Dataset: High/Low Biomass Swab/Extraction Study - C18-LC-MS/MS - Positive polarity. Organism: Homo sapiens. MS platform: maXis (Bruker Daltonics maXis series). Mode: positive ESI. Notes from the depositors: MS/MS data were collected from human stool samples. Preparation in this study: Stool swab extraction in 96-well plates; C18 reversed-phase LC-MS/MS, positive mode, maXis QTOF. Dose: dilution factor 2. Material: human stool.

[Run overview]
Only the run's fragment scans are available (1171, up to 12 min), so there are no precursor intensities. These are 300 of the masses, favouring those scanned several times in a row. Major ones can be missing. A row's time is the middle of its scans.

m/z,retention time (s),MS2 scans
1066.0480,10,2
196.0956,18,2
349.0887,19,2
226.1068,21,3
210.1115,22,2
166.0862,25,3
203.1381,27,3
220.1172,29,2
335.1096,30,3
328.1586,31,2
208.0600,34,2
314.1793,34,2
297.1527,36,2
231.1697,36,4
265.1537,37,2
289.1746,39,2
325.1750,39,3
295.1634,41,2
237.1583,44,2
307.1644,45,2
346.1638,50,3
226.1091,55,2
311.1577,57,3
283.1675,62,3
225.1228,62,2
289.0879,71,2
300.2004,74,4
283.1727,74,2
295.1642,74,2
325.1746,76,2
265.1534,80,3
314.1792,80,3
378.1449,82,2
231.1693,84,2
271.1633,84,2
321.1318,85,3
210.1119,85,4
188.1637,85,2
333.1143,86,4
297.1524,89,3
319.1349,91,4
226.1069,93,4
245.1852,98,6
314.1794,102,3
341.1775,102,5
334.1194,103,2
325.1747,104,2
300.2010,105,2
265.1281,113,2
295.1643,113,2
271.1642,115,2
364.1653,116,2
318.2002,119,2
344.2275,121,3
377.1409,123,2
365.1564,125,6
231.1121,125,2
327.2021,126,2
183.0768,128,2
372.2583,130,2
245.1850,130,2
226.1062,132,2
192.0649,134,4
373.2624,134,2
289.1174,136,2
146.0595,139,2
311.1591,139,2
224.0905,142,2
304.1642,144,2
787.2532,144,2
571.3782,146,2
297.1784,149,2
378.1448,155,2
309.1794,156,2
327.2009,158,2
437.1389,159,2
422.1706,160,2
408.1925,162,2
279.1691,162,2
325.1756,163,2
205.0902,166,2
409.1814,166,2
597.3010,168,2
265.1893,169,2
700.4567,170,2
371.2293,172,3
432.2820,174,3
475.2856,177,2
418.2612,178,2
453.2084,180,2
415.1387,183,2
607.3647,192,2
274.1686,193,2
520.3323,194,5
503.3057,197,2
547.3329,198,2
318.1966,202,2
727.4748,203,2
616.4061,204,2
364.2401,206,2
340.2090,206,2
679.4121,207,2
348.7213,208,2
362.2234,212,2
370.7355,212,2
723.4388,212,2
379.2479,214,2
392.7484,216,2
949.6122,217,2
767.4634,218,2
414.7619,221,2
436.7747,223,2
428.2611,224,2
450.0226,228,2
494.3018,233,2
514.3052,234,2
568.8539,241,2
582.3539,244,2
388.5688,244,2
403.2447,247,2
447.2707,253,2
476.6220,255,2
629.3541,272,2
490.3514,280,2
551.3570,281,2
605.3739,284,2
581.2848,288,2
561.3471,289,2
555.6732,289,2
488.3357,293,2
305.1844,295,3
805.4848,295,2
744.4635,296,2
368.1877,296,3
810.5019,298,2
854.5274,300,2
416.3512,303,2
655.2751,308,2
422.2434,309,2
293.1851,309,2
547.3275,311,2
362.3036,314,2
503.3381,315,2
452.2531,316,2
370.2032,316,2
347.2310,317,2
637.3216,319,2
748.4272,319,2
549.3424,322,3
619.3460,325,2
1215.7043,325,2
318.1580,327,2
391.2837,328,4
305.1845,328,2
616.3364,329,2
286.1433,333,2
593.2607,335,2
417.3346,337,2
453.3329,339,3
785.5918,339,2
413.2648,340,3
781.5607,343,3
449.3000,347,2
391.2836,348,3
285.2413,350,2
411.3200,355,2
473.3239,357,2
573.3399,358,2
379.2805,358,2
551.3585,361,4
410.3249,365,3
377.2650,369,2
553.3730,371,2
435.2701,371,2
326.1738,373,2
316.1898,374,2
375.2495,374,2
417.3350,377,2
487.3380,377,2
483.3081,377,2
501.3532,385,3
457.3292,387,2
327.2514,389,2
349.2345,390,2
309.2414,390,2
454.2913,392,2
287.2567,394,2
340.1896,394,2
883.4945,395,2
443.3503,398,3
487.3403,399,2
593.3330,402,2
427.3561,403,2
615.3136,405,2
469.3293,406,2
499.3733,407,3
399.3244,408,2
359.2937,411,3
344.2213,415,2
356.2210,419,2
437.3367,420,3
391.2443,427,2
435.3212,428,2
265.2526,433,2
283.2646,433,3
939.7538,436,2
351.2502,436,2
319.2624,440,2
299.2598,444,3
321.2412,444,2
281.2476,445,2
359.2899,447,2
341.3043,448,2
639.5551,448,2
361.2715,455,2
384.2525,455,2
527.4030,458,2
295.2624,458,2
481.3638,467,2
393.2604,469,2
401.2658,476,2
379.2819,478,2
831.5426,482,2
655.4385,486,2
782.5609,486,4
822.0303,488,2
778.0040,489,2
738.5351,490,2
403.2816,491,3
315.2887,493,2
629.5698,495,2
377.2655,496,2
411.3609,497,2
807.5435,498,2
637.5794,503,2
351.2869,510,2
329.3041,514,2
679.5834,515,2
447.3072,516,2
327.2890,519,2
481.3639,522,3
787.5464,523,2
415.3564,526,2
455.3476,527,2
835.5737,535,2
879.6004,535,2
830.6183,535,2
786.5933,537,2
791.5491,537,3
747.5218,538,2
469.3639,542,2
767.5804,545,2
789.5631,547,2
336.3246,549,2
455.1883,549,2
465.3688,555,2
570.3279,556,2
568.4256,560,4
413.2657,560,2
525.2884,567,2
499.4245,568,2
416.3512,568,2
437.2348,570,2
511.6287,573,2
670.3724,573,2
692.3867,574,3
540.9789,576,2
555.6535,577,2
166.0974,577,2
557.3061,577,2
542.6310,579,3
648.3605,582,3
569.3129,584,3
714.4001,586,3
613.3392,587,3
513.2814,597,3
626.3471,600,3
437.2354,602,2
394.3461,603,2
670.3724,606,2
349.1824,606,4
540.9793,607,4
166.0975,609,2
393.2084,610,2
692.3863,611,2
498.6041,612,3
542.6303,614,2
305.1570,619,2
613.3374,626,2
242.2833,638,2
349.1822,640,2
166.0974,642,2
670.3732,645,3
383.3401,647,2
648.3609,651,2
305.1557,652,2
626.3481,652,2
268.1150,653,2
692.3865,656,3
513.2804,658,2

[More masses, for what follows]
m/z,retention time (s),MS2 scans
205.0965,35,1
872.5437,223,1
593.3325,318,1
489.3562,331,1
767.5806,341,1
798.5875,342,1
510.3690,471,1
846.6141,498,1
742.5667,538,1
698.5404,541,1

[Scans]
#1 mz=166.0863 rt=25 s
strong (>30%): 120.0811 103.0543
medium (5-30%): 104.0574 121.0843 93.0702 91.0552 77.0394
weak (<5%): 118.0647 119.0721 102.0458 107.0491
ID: Level 2: Phenylalanine | C9H11NO2 | [M+H]+ | OC(=O)C(N)Cc1ccccc1.
Fragment ions:
  120.0811 C8H10N+ phenylalanine immonium
  103.0543 C8H7+ loss of CH5NO2
  93.0702 C7H9+ from *Cc1ccccc1

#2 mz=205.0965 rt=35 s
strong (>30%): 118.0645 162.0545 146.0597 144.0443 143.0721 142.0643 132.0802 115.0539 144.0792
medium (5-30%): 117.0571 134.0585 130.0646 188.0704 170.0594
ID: C11H12N2O2, [M+H]+: Tryptophan or an isomer (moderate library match). c1ccc2[nH]cc(CC(N)C(=O)O)c2c1. Class: Organoheterocyclic compounds > Indoles and derivatives.
Fragment ions:
  188.0704 C11H10NO2+ loss of NH3
  170.0594 C11H8NO+ loss of H2O + NH3
  146.0597 C9H8NO+ loss of C2H5NO
  143.0721 C10H9N+•
  142.0643 C10H8N+ loss of CH5NO2
  132.0802 C9H10N+ loss of C2H3NO2
  130.0646 C9H8N+ loss of C2H5NO2
  118.0645 C8H8N+ loss of C3H5NO2
  117.0571 C8H7N+•
  115.0539 C9H7+ loss of C2H6N2O2

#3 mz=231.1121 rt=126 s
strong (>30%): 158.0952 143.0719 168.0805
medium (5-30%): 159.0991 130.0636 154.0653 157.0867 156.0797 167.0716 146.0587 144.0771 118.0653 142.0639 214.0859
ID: Formula C13H14N2O2, ion [M+H]+. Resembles Tetrahydroharman-3-carboxylic acid (CC1NC(C(=O)O)Cc2c1[nH]c1ccccc21) but not peak for peak; possibly an isomer. Class: Harmala alkaloids.
Fragment ions:
  168.0805 C12H10N+ loss of CH5NO2
  167.0716 C12H9N+•
  158.0952 C11H12N+ loss of C2H3NO2
  156.0797 C11H10N+ loss of C2H5NO2
  154.0653 C11H8N+ loss of C2H7NO2
  146.0587 C9H8NO+ loss of C4H7NO
  143.0719 C10H9N+•
  142.0639 C10H8N+ loss of C3H7NO2
  130.0636 C9H8N+
  118.0653 C8H8N+

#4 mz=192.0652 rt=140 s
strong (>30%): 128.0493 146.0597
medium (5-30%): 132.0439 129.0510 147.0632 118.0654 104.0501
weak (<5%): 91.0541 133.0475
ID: Level 2: (2-oxo-2,3-dihydro-1H-indol-3-yl)acetic acid | C10H9NO3 | [M+H]+ | O=C(O)CC1C(O)=Nc2ccccc21. Belongs to Indoles and derivatives.
Fragment ions:
  146.0597 C9H8NO+ loss of CH2O2
  132.0439 C8H6NO+ from *C1C(O)=Nc2ccccc21
  128.0493 C9H6N+ loss of CH2O2 + H2O
  118.0654 C8H8N+ loss of C2H2O3
  91.0541 C7H7+ benzyl/tropylium

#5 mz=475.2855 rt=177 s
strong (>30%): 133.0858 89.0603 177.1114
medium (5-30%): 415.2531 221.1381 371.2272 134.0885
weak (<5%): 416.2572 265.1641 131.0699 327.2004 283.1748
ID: Likely NC(=O)OCCOCCOCCOCCOCCOCCOCCOCCOCCO (C19H39NO11, [M+NH4]+).
Fragment ions:
  415.2531 C18H39O10+ from *OCCOCCOCCOCCOCCOCCOCCOCCOCCO
  371.2272 C16H35O9+ from *OCCOCCOCCOCCOCCOCCOCCOCCO
  221.1381 C10H21O5+ from *CCOCCOCCOCCOCCO
  177.1114 C8H17O4+ from *CCOCCOCCOCCO
  133.0858 C6H13O3+ from *CCOCCOCCO
  89.0603 C4H9O2+ from *CCOCCO
Ranked candidates for C19H39NO11 [M+NH4]+:
  NC(=O)OCCOCCOCCOCCOCCOCCOCCOCCOCCO (0.72)
  something else (0.28)

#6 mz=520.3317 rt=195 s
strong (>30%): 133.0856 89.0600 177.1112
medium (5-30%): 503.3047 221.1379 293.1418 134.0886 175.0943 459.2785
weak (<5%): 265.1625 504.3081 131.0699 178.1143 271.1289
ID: Formula C22H46O12, ion [M+NH4]+. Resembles undecaethylene glycol (OCCOCCOCCOCCOCCOCCOCCOCCOCCOCCOCCO) but not peak for peak; possibly an isomer.
Fragment ions:
  503.3047 C22H47O12+ loss of NH3
  221.1379 C10H21O5+
  177.1112 C8H17O4+
  133.0856 C6H13O3+
  131.0699 C6H11O3+
  89.0600 C4H9O2+

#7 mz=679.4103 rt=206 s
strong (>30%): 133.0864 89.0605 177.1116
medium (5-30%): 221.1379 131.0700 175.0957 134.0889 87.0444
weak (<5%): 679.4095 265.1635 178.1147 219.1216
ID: Tentatively HO-PEG15-OH, OCCOCCOCCOCCOCCOCCOCCOCCOCCOCCOCCOCCOCCOCCOCCO (C30H62O16, [M+H]+). Class: Organooxygen compounds.
Fragment ions:
  679.4095 C30H63O16+ (precursor)
  221.1379 C10H21O5+
  177.1116 C8H17O4+
  175.0957 C8H15O4+
  133.0864 C6H13O3+
  131.0700 C6H11O3+
  87.0444 C4H7O2+
Ranked candidates for C30H62O16 [M+H]+:
  HO-PEG15-OH, OCCOCCOCCOCCOCCOCCOCCOCCOCCOCCOCCOCCOCCOCCOCCO (0.69)
  something else (0.31)

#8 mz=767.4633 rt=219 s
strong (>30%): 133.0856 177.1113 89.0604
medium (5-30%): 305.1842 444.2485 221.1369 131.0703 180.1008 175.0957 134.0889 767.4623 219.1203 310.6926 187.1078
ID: Likely HO-PEG17-OH, OCCOCCOCCOCCOCCOCCOCCOCCOCCOCCOCCOCCOCCOCCOCCOCCOCCO (C34H70O18, [M+H]+).
Fragment ions:
  767.4623 C34H71O18+ (precursor)
  221.1369 C10H21O5+ from *CCOCCOCCOCCOCCO
  177.1113 C8H17O4+ from *CCOCCOCCOCCO
  175.0957 C8H15O4+
  133.0856 C6H13O3+ from *CCOCCOCCO
  131.0703 C6H11O3+
Ranked candidates for C34H70O18 [M+H]+:
  HO-PEG17-OH, OCCOCCOCCOCCOCCOCCOCCOCCOCCOCCOCCOCCOCCOCCOCCOCCOCCO (0.82)
  something else (0.18)

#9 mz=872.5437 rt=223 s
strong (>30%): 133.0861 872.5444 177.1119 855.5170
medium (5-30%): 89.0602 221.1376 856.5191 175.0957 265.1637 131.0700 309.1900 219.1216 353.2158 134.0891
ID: Tentatively OCCOCCOCCOCCOCCOCCOCCOCCOCCOCCOCCOCCOCCOCCOCCOCCOCCOCCOCCO (C38H78O20, [M+NH4]+). Class: Organooxygen compounds.
Fragment ions:
  872.5444 C38H82NO20+ (precursor)
  353.2158 C16H33O8+
  309.1900 C14H29O7+
  265.1637 C12H25O6+
  221.1376 C10H21O5+
  219.1216 C10H19O5+
  177.1119 C8H17O4+
  175.0957 C8H15O4+
  133.0861 C6H13O3+
  131.0700 C6H11O3+
  89.0602 C4H9O2+
Ranked candidates for C38H78O20 [M+NH4]+:
  OCCOCCOCCOCCOCCOCCOCCOCCOCCOCCOCCOCCOCCOCCOCCOCCOCCOCCOCCO (0.69)
  something else (0.31)

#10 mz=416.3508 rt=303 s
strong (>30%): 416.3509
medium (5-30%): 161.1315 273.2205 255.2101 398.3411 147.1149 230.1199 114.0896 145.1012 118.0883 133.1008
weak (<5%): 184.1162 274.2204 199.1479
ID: Likely Tomatidine, CC1CCC2(NC1)OC1CC3C4CCC5CC(O)CCC5(C)C4CCC3(C)C1C2C (C27H45NO2, [M+H]+).
Fragment ions:
  416.3509 C27H46NO2+ (precursor)
  398.3411 C27H44NO+ loss of H2O
  273.2205 C19H29O+
  255.2101 C19H27+
  199.1479 C15H19+
  161.1315 C12H17+
  145.1012 C11H13+
  133.1008 C10H13+
Ranked candidates for C27H45NO2 [M+H]+:
  Tomatidine, CC1CCC2(NC1)OC1CC3C4CCC5CC(O)CCC5(C)C4CCC3(C)C1C2C (0.85)
  something else (0.15)

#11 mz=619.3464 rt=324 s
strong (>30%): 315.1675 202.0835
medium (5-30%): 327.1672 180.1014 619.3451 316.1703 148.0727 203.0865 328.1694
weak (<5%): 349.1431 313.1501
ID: Likely Stercobilinogen, CCC1C(=O)NC(Cc2[nH]c(Cc3[nH]c(CC4NC(=O)C(C)C4CC)c(C)c3CCC(=O)O)c(CCC(=O)O)c2C)C1C (C33H48N4O6, [M+Na]+).
Fragment ions:
  619.3451 C33H48N4NaO6+ (precursor)
  327.1672 C17H24N2NaO3+
  315.1675 C16H24N2NaO3+
  202.0835 C10H13NNaO2+
  180.1014 C10H14NO2+
  148.0727 C7H11NNaO+
Ranked candidates for C33H48N4O6 [M+Na]+:
  Stercobilinogen, CCC1C(=O)NC(Cc2[nH]c(Cc3[nH]c(CC4NC(=O)C(C)C4CC)c(C)c3CCC(=O)O)c(CCC(=O)O)c2C)C1C (0.76)
  something else (0.24)

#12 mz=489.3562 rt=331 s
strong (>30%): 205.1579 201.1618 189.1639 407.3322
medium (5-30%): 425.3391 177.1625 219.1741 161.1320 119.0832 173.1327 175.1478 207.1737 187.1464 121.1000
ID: [M+H]+ of C30H48O5; probably euscaphic acid, CC1CCC2(C(=O)O)CCC3(C)C(=CCC4C5(C)CC(O)C(O)C(C)(C)C5CCC43C)C2C1(C)O or a near isomer.
Fragment ions:
  425.3391 C29H45O2+ loss of CH2O2 + H2O
  219.1741 C15H23O+
  207.1737 C14H23O+
  205.1579 C14H21O+
  189.1639 C14H21+
  177.1625 C13H21+
  175.1478 C13H19+
  173.1327 C13H17+
  161.1320 C12H17+
  121.1000 C9H13+
Ranked candidates for C30H48O5 [M+H]+:
  euscaphic acid, CC1CCC2(C(=O)O)CCC3(C)C(=CCC4C5(C)CC(O)C(O)C(C)(C)C5CCC43C)C2C1(C)O (0.47)
  arjunic acid, CC1(C)CCC2(C(=O)O)CCC3(C)C(=CCC4C5(C)CC(O)C(O)C(C)(C)C5CCC43C)C2C1O (0.07)
  CC(C(=O)O)C1(O)CCC2C3=CCC4C5(C)CC(O)C(O)C(C)(C)C5CCC4(C)C3(C)CCC21C (0.04)
  CC1(C)CCC2(C(=O)O)CCC3(C)C(=CCC4C5(C)CC(O)C(O)C(C)(C)C5CCC43C)C2(O)C1 (0.04)
  something else (0.38)

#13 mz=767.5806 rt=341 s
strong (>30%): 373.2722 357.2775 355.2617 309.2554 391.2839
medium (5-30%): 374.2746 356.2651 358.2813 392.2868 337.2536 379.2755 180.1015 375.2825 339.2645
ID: Tentatively CC(CCC(=O)OC1CCC2(C)C(C1)CC(O)C1C2CCC2(C)C(C(C)CCC(=O)O)CCC12)C1CCC2C3C(O)CC4CC(O)CCC4(C)C3CCC12C or a related isomer (C48H78O7, [M+H]+). Class: Steroids and steroid derivatives.
Fragment ions:
  391.2839 C24H39O4+
  373.2722 C24H37O3+
  357.2775 C24H37O2+
  355.2617 C24H35O2+
  309.2554 C23H33+
Ranked candidates for C48H78O7 [M+H]+:
  CC(CCC(=O)OC1CCC2(C)C(CCC3C2CC(O)C2(C)C(C(C)CCC(=O)O)CCC32)C1)C1CCC2C3CCC4CC(O)CCC4(C)C3CC(O)C12C (0.10)
  CC(CCC(=O)OC1CCC2(C)C(C1)CC(O)C1C2CCC2(C)C(C(C)CCC(=O)O)CCC12)C1CCC2C3C(O)CC4CC(O)CCC4(C)C3CCC12C (0.10)
  CC(CCC(=O)O)C1CCC2C3C(O)CC4CC(OC(=O)CCC(C)C5CCC6C7CCC8CC(O)CCC8(C)C7CC(O)C56C)CCC4(C)C3CCC12C (0.04)
  CC(CCC(=O)OC1CCC2(C)C(CCC3C2CC(O)C2(C)C(C(C)CCC(=O)O)CCC32)C1)C1CCC2C3C(O)CC4CC(O)CCC4(C)C3CCC12C (0.03)
  something else (0.73)

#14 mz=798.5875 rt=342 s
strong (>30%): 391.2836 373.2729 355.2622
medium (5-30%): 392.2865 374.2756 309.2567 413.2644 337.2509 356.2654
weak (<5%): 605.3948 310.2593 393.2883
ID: [2M+NH4]+ of C24H38O4; probably 12-Ketolithocholic acid, CC(CCC(=O)O)C1CCC2C3CCC4CC(O)CCC4(C)C3CC(=O)C12C or a near isomer. This ion alone may not settle the call.
Fragment ions:
  391.2836 C24H39O4+
  373.2729 C24H37O3+
  355.2622 C24H35O2+
  337.2509 C24H33O+
  309.2567 C23H33+

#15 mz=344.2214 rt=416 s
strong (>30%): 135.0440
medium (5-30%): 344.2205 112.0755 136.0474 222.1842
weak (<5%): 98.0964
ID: [M+H]+ of Piperolein B (C21H29NO3); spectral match. O=C(CCCCCCC=Cc1ccc2c(c1)OCO2)N1CCCCC1.
Fragment ions:
  344.2205 C21H30NO3+ (precursor)
  222.1842 C14H24NO+ from *C=CCCCCCCC(=O)N1CCCCC1
  135.0440 C8H7O2+
  112.0755 C6H10NO+ from *C(=O)N1CCCCC1
  98.0964 C6H12N+

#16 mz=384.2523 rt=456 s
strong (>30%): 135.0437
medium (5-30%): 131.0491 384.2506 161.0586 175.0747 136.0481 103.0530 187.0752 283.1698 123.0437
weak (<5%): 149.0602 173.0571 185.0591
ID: [M+H]+ of guineensine (C24H33NO3); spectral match. CC(C)CNC(=O)C=CC=CCCCCCCC=Cc1ccc2c(c1)OCO2 Branching and double-bond position are not determined by this spectrum.
Fragment ions:
  384.2506 C24H34NO3+ (precursor)
  187.0752 C12H11O2+
  185.0591 C12H9O2+
  175.0747 C11H11O2+
  161.0586 C10H9O2+
  149.0602 C9H9O2+
  135.0437 C8H7O2+
  131.0491 C9H7O+
  123.0437 C7H7O2+
  103.0530 C8H7+

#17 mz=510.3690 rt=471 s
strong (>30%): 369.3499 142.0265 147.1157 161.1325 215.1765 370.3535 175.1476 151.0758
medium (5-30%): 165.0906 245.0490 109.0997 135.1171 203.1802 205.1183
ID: [M+H]+ of C29H52NO4P; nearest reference CC(C)CCCC(C)C1CCC2C3CC=C4CC(OP(=O)(O)OCCN)CCC4(C)C3CCC12C, or a close isomer.
Fragment ions:
  369.3499 C27H45+
  175.1476 C13H19+
  161.1325 C12H17+
  147.1157 C11H15+
  142.0265 C2H9NO4P+
  135.1171 C10H15+

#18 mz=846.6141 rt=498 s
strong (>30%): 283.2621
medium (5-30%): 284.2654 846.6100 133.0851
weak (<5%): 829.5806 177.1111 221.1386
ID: [M+NH4]+ of C42H84O15; probably CCCCCCCCCCCCCCCC(=O)OCCOCCOCCOCCOCCOCCOCCOCCOCCOCCOCCOCCOCCO or a near isomer.
Fragment ions:
  846.6100 C42H88NO15+ (precursor)
  283.2621 C18H35O2+
  133.0851 C6H13O3+

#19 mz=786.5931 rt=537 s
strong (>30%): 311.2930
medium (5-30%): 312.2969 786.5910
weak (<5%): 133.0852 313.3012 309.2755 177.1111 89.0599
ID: Tentatively CCCCCCCCCCCCCCCCCC(=O)OCCOCCOCCOCCOCCOCCOCCOCCOCCOCCOCCO or a related isomer (C40H80O13, [M+NH4]+). Class: Fatty Acyls.
Fragment ions:
  786.5910 C40H84NO13+ (precursor)
  311.2930 C20H39O2+
  133.0852 C6H13O3+

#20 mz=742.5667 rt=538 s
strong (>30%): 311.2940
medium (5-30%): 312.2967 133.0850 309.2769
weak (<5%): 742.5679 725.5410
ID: Tentatively CCCCCCCCCCCCCCCCCC(=O)OCCOCCOCCOCCOCCOCCOCCOCCOCCOCCO or a related isomer (C38H76O12, [M+NH4]+). Class: Fatty Acyls.
Fragment ions:
  742.5679 C38H80NO12+ (precursor)
  311.2940 C20H39O2+
  309.2769 C20H37O2+
  133.0850 C6H13O3+

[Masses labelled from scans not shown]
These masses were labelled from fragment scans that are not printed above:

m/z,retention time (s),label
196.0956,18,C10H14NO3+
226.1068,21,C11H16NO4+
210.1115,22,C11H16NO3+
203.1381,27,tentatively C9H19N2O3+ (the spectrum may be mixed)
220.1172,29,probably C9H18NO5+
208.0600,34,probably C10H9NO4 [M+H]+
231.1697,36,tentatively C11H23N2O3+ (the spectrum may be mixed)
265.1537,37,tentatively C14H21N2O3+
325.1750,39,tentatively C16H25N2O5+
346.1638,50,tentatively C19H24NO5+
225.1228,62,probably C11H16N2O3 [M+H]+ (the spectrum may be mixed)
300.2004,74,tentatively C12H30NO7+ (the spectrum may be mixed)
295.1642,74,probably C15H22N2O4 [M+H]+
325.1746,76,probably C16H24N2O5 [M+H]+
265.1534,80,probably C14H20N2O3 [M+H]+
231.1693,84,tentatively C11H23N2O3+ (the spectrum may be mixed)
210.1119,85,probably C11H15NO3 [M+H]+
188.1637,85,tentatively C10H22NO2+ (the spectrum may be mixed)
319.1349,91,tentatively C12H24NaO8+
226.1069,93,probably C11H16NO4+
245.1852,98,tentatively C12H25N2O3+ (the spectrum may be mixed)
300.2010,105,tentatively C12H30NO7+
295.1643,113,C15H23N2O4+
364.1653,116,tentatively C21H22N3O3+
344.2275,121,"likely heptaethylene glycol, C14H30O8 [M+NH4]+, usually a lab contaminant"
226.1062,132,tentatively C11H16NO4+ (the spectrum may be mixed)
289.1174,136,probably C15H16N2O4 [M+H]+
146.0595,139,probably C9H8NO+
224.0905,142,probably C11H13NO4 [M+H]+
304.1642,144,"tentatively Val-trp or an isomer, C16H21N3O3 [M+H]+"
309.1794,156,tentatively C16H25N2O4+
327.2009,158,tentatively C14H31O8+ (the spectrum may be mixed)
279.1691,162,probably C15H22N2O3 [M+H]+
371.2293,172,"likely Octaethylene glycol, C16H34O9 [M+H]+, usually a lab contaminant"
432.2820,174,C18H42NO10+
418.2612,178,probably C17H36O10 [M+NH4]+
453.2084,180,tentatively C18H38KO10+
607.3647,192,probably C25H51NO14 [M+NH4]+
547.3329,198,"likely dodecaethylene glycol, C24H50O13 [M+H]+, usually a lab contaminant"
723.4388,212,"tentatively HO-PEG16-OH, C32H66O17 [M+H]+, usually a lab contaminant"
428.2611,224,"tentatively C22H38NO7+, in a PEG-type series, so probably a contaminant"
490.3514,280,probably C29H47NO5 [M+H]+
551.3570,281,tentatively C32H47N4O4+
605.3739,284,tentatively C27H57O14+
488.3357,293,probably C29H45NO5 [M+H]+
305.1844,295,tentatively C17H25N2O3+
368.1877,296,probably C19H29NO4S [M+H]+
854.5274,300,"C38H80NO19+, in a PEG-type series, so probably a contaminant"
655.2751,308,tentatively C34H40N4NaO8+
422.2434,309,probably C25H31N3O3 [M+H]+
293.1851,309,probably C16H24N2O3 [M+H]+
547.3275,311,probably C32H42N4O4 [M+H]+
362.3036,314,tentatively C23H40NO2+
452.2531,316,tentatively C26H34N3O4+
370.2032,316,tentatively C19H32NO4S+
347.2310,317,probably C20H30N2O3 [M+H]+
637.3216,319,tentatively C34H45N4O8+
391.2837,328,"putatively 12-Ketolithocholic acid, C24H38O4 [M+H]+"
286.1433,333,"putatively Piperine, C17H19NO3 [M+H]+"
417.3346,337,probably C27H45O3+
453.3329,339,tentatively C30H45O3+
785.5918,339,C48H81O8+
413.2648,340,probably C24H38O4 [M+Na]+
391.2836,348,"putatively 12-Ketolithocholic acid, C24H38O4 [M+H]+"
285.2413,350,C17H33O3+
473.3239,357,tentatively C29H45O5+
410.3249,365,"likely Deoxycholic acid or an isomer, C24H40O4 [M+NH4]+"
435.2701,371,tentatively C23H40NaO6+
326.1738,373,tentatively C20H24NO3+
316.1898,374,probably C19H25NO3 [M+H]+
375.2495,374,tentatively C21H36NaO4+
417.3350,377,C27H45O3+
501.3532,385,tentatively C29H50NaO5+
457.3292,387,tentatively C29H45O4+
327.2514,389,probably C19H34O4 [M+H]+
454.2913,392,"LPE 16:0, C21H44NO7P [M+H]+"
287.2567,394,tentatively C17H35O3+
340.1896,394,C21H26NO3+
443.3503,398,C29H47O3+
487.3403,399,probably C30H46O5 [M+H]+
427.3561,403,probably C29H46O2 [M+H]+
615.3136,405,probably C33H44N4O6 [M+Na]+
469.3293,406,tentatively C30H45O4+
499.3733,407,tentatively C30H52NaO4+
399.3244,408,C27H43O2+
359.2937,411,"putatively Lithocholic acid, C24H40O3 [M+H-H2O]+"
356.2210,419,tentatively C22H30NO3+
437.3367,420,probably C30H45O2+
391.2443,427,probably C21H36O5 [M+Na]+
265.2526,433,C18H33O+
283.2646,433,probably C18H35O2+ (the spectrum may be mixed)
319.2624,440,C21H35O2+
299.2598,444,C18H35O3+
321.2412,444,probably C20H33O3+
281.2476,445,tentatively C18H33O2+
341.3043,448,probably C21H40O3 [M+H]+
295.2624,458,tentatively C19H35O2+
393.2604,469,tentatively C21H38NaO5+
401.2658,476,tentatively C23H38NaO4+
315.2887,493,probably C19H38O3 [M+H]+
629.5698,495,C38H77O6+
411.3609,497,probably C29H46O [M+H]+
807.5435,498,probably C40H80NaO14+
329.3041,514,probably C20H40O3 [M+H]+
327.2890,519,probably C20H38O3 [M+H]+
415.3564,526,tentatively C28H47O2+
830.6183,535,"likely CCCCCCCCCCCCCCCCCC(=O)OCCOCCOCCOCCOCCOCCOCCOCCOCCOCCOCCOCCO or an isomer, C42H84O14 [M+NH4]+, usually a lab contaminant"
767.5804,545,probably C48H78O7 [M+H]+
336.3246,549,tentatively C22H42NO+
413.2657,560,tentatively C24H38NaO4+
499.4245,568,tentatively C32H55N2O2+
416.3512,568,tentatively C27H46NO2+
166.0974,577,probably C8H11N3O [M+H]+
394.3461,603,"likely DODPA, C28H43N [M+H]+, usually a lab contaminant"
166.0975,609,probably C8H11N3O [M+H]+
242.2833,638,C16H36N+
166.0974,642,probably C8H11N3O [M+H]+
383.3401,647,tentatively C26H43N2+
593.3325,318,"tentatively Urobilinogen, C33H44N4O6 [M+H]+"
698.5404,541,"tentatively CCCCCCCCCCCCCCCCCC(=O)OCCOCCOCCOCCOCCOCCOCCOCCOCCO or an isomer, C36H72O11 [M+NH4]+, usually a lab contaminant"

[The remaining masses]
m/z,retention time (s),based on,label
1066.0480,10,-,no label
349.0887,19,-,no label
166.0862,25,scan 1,"putatively Phenylalanine, C9H11NO2 [M+H]+"
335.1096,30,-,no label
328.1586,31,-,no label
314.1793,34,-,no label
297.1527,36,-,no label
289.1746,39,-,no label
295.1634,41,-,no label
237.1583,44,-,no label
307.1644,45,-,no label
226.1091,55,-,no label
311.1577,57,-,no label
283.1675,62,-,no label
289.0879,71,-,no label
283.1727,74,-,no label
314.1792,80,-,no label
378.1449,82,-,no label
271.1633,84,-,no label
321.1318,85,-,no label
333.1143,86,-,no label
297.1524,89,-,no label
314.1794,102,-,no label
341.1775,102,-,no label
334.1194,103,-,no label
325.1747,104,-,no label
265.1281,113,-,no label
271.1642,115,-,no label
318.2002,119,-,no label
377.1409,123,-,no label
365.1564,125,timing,"probably [M+K]+ of the molecule that gives 344.2275 (likely heptaethylene glycol), usually a lab contaminant"
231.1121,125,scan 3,"tentatively Tetrahydroharman-3-carboxylic acid or an isomer, C13H14N2O2 [M+H]+"
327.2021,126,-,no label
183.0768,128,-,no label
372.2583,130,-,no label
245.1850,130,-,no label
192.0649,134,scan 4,"putatively (2-oxo-2,3-dihydro-1H-indol-3-yl)acetic acid, C10H9NO3 [M+H]+"
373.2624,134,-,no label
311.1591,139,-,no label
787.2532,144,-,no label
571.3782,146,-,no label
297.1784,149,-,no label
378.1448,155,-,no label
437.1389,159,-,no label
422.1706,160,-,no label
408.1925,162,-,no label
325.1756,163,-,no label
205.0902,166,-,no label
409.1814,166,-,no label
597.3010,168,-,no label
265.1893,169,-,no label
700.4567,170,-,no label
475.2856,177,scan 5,"likely NC(=O)OCCOCCOCCOCCOCCOCCOCCOCCOCCO, C19H39NO11 [M+NH4]+, usually a lab contaminant"
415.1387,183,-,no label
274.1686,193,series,"likely a PEG-type polymer or detergent, one of a series with steps of C2H4O"
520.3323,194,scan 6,"tentatively undecaethylene glycol or an isomer, C22H46O12 [M+NH4]+, usually a lab contaminant"
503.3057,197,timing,"probably [M+H]+ of the molecule that gives 520.3323 (tentatively undecaethylene glycol or an isomer), usually a lab contaminant"
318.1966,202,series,"likely a PEG-type polymer or detergent, one of a series with steps of C2H4O"
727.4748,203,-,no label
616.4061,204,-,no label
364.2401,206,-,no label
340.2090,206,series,"likely a PEG-type polymer or detergent, one of a series with steps of C2H4O"
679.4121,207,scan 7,"tentatively HO-PEG15-OH, C30H62O16 [M+H]+, usually a lab contaminant"
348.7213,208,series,"likely a PEG-type polymer or detergent, one of a series with steps of C2H4O"
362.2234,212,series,"likely a PEG-type polymer or detergent, one of a series with steps of C2H4O"
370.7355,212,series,"likely a PEG-type polymer or detergent, one of a series with steps of C2H4O"
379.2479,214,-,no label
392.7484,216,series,"likely a PEG-type polymer or detergent, one of a series with steps of C2H4O"
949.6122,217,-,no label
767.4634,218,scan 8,"likely HO-PEG17-OH, C34H70O18 [M+H]+, usually a lab contaminant"
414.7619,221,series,"likely a PEG-type polymer or detergent, one of a series with steps of C2H4O"
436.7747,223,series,"likely a PEG-type polymer or detergent, one of a series with steps of C2H4O"
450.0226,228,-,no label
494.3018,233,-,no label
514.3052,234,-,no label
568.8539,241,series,"likely a PEG-type polymer or detergent, one of a series with steps of C2H4O"
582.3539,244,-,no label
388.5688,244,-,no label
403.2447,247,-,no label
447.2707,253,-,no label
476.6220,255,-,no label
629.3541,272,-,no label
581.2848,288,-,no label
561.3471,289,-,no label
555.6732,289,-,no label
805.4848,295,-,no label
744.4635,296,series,"likely a PEG-type polymer or detergent, one of a series with steps of C2H4O"
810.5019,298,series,"likely a PEG-type polymer or detergent, one of a series with steps of C2H4O"
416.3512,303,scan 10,"likely Tomatidine, C27H45NO2 [M+H]+"
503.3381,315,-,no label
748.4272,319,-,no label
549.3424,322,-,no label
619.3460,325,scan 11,"likely Stercobilinogen, C33H48N4O6 [M+Na]+"
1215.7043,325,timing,probably [2M+Na]+ of the molecule that gives 619.3460 (likely Stercobilinogen)
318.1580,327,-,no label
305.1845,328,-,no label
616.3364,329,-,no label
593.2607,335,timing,probably [2M+Na]+ of the molecule that gives 286.1433 (putatively Piperine)
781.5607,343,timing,probably [2M+H]+ of the molecule that gives 391.2836 (putatively 12-Ketolithocholic acid)
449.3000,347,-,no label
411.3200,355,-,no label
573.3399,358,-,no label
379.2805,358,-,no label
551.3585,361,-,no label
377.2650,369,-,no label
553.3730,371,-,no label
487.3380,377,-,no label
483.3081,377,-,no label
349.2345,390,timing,probably [M+Na]+ of the molecule that gives 327.2514 (C19H34O4)
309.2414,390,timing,probably [M+H-H2O]+ of the molecule that gives 327.2514 (C19H34O4)
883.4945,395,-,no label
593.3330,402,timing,probably [M+H]+ of the molecule that gives 615.3136 (C33H44N4O6)
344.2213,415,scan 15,"putatively Piperolein B, C21H29NO3 [M+H]+"
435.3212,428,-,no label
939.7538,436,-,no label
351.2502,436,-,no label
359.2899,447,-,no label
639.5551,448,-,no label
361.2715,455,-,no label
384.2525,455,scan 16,"putatively guineensine or an isomer, C24H33NO3 [M+H]+"
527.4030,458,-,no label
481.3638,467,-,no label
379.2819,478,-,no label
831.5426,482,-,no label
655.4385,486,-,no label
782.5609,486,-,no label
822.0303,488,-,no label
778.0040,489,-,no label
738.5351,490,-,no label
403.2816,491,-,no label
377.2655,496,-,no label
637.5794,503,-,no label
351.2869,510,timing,probably [M+Na]+ of the molecule that gives 329.3041 (C20H40O3)
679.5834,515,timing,probably [2M+Na]+ of the molecule that gives 329.3041 (C20H40O3)
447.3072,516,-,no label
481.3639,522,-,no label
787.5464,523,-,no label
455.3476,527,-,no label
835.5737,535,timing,"probably [M+Na]+ of the molecule that gives 830.6183 (C42H84O14), usually a lab contaminant"
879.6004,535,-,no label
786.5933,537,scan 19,"tentatively CCCCCCCCCCCCCCCCCC(=O)OCCOCCOCCOCCOCCOCCOCCOCCOCCOCCOCCO or an isomer, C40H80O13 [M+NH4]+, usually a lab contaminant"
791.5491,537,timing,"probably [M+Na]+ of the molecule that gives 786.5933 (C40H80O13), usually a lab contaminant"
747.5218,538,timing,"probably [M+Na]+ of the molecule that gives 742.5667 (C38H76O12), usually a lab contaminant"
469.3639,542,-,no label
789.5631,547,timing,probably [M+Na]+ of the molecule that gives 767.5804 (C48H78O7)
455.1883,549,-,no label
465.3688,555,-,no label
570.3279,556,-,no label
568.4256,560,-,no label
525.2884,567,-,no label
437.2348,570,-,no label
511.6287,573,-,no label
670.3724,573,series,"likely a PEG-type polymer or detergent, one of a series with steps of C2H4O"
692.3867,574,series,"likely a PEG-type polymer or detergent, one of a series with steps of C2H4O"
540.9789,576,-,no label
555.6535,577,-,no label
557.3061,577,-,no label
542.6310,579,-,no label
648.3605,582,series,"likely a PEG-type polymer or detergent, one of a series with steps of C2H4O"
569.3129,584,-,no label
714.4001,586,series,"likely a PEG-type polymer or detergent, one of a series with steps of C2H4O"
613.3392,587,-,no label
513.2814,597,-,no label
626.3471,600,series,"likely a PEG-type polymer or detergent, one of a series with steps of C2H4O"
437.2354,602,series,"likely a PEG-type polymer or detergent, one of a series with steps of C2H4O"
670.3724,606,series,"likely a PEG-type polymer or detergent, one of a series with steps of C2H4O"
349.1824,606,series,"likely a PEG-type polymer or detergent, one of a series with steps of C2H4O"
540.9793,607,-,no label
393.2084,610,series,"likely a PEG-type polymer or detergent, one of a series with steps of C2H4O"
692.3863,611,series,"likely a PEG-type polymer or detergent, one of a series with steps of C2H4O"
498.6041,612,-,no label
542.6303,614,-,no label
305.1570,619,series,"likely a PEG-type polymer or detergent, one of a series with steps of C2H4O"
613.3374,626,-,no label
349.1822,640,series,"likely a PEG-type polymer or detergent, one of a series with steps of C2H4O"
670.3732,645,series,"likely a PEG-type polymer or detergent, one of a series with steps of C2H4O"
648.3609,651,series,"likely a PEG-type polymer or detergent, one of a series with steps of C2H4O"
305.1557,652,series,"likely a PEG-type polymer or detergent, one of a series with steps of C2H4O"
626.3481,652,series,"likely a PEG-type polymer or detergent, one of a series with steps of C2H4O"
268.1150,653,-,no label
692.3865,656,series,"likely a PEG-type polymer or detergent, one of a series with steps of C2H4O"
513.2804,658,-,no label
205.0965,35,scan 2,"tentatively Tryptophan or an isomer, C11H12N2O2 [M+H]+"
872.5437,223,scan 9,"tentatively OCCOCCOCCOCCOCCOCCOCCOCCOCCOCCOCCOCCOCCOCCOCCOCCOCCOCCOCCO, C38H78O20 [M+NH4]+, usually a lab contaminant"
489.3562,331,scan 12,"likely euscaphic acid or an isomer, C30H48O5 [M+H]+"
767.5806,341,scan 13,"tentatively CC(CCC(=O)OC1CCC2(C)C(C1)CC(O)C1C2CCC2(C)C(C(C)CCC(=O)O)CCC12)C1CCC2C3C(O)CC4CC(O)CCC4(C)C3CCC12C or an isomer, C48H78O7 [M+H]+"
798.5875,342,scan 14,"likely 12-Ketolithocholic acid or an isomer, C24H38O4 [2M+NH4]+"
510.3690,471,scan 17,"tentatively CC(C)CCCC(C)C1CCC2C3CC=C4CC(OP(=O)(O)OCCN)CCC4(C)C3CCC12C or an isomer, C29H52NO4P [M+H]+"
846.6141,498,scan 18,"likely CCCCCCCCCCCCCCCC(=O)OCCOCCOCCOCCOCCOCCOCCOCCOCCOCCOCCOCCOCCO or an isomer, C42H84O15 [M+NH4]+, usually a lab contaminant"
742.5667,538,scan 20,"tentatively CCCCCCCCCCCCCCCCCC(=O)OCCOCCOCCOCCOCCOCCOCCOCCOCCOCCO or an isomer, C38H76O12 [M+NH4]+, usually a lab contaminant"

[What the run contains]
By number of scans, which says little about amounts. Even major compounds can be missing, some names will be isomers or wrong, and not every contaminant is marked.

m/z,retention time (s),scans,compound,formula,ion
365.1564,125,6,"likely heptaethylene glycol, usually a lab contaminant",C14H30O8,probably [M+K]+
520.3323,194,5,"tentatively undecaethylene glycol or an isomer, usually a lab contaminant",C22H46O12,[M+NH4]+
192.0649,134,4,"putatively (2-oxo-2,3-dihydro-1H-indol-3-yl)acetic acid",C10H9NO3,[M+H]+
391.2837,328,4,putatively 12-Ketolithocholic acid,C24H38O4,[M+H]+
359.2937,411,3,putatively Lithocholic acid,C24H40O3,[M+H-H2O]+
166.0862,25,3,putatively Phenylalanine,C9H11NO2,[M+H]+
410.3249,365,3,likely Deoxycholic acid or an isomer,C24H40O4,[M+NH4]+
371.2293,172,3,"likely Octaethylene glycol, usually a lab contaminant",C16H34O9,[M+H]+
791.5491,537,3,"tentatively CCCCCCCCCCCCCCCCCC(=O)OCCOCCOCCOCCOCCOCCOCCOCCOCCOCCOCCO or an isomer, usually a lab contaminant",C40H80O13,probably [M+Na]+
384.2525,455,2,putatively guineensine or an isomer,C24H33NO3,[M+H]+
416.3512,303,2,likely Tomatidine,C27H45NO2,[M+H]+
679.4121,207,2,"tentatively HO-PEG15-OH, usually a lab contaminant",C30H62O16,[M+H]+
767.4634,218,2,"likely HO-PEG17-OH, usually a lab contaminant",C34H70O18,[M+H]+
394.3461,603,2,"likely DODPA, usually a lab contaminant",C28H43N,[M+H]+
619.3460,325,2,likely Stercobilinogen,C33H48N4O6,[M+Na]+
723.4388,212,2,"tentatively HO-PEG16-OH, usually a lab contaminant",C32H66O17,[M+H]+
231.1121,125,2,tentatively Tetrahydroharman-3-carboxylic acid or an isomer,C13H14N2O2,[M+H]+
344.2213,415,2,putatively Piperolein B,C21H29NO3,[M+H]+
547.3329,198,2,"likely dodecaethylene glycol, usually a lab contaminant",C24H50O13,[M+H]+
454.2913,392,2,LPE 16:0,C21H44NO7P,[M+H]+
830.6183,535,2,"likely CCCCCCCCCCCCCCCCCC(=O)OCCOCCOCCOCCOCCOCCOCCOCCOCCOCCOCCOCCO or an isomer, usually a lab contaminant",C42H84O14,[M+NH4]+
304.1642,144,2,tentatively Val-trp or an isomer,C16H21N3O3,[M+H]+
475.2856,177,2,"likely NC(=O)OCCOCCOCCOCCOCCOCCOCCOCCOCCO, usually a lab contaminant",C19H39NO11,[M+NH4]+
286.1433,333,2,putatively Piperine,C17H19NO3,[M+H]+
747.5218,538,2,"tentatively CCCCCCCCCCCCCCCCCC(=O)OCCOCCOCCOCCOCCOCCOCCOCCOCCOCCO or an isomer, usually a lab contaminant",C38H76O12,probably [M+Na]+
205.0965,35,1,tentatively Tryptophan or an isomer,C11H12N2O2,[M+H]+
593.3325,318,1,tentatively Urobilinogen,C33H44N4O6,[M+H]+
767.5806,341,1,tentatively CC(CCC(=O)OC1CCC2(C)C(C1)CC(O)C1C2CCC2(C)C(C(C)CCC(=O)O)CCC12)C1CCC2C3C(O)CC4CC(O)CCC4(C)C3CCC12C or an isomer,C48H78O7,[M+H]+
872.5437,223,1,"tentatively OCCOCCOCCOCCOCCOCCOCCOCCOCCOCCOCCOCCOCCOCCOCCOCCOCCOCCOCCO, usually a lab contaminant",C38H78O20,[M+NH4]+
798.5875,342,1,likely 12-Ketolithocholic acid or an isomer,C24H38O4,[2M+NH4]+
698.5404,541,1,"tentatively CCCCCCCCCCCCCCCCCC(=O)OCCOCCOCCOCCOCCOCCOCCOCCOCCO or an isomer, usually a lab contaminant",C36H72O11,[M+NH4]+
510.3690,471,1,tentatively CC(C)CCCC(C)C1CCC2C3CC=C4CC(OP(=O)(O)OCCN)CCC4(C)C3CCC12C or an isomer,C29H52NO4P,[M+H]+
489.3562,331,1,likely euscaphic acid or an isomer,C30H48O5,[M+H]+
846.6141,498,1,"likely CCCCCCCCCCCCCCCC(=O)OCCOCCOCCOCCOCCOCCOCCOCCOCCOCCOCCOCCOCCO or an isomer, usually a lab contaminant",C42H84O15,[M+NH4]+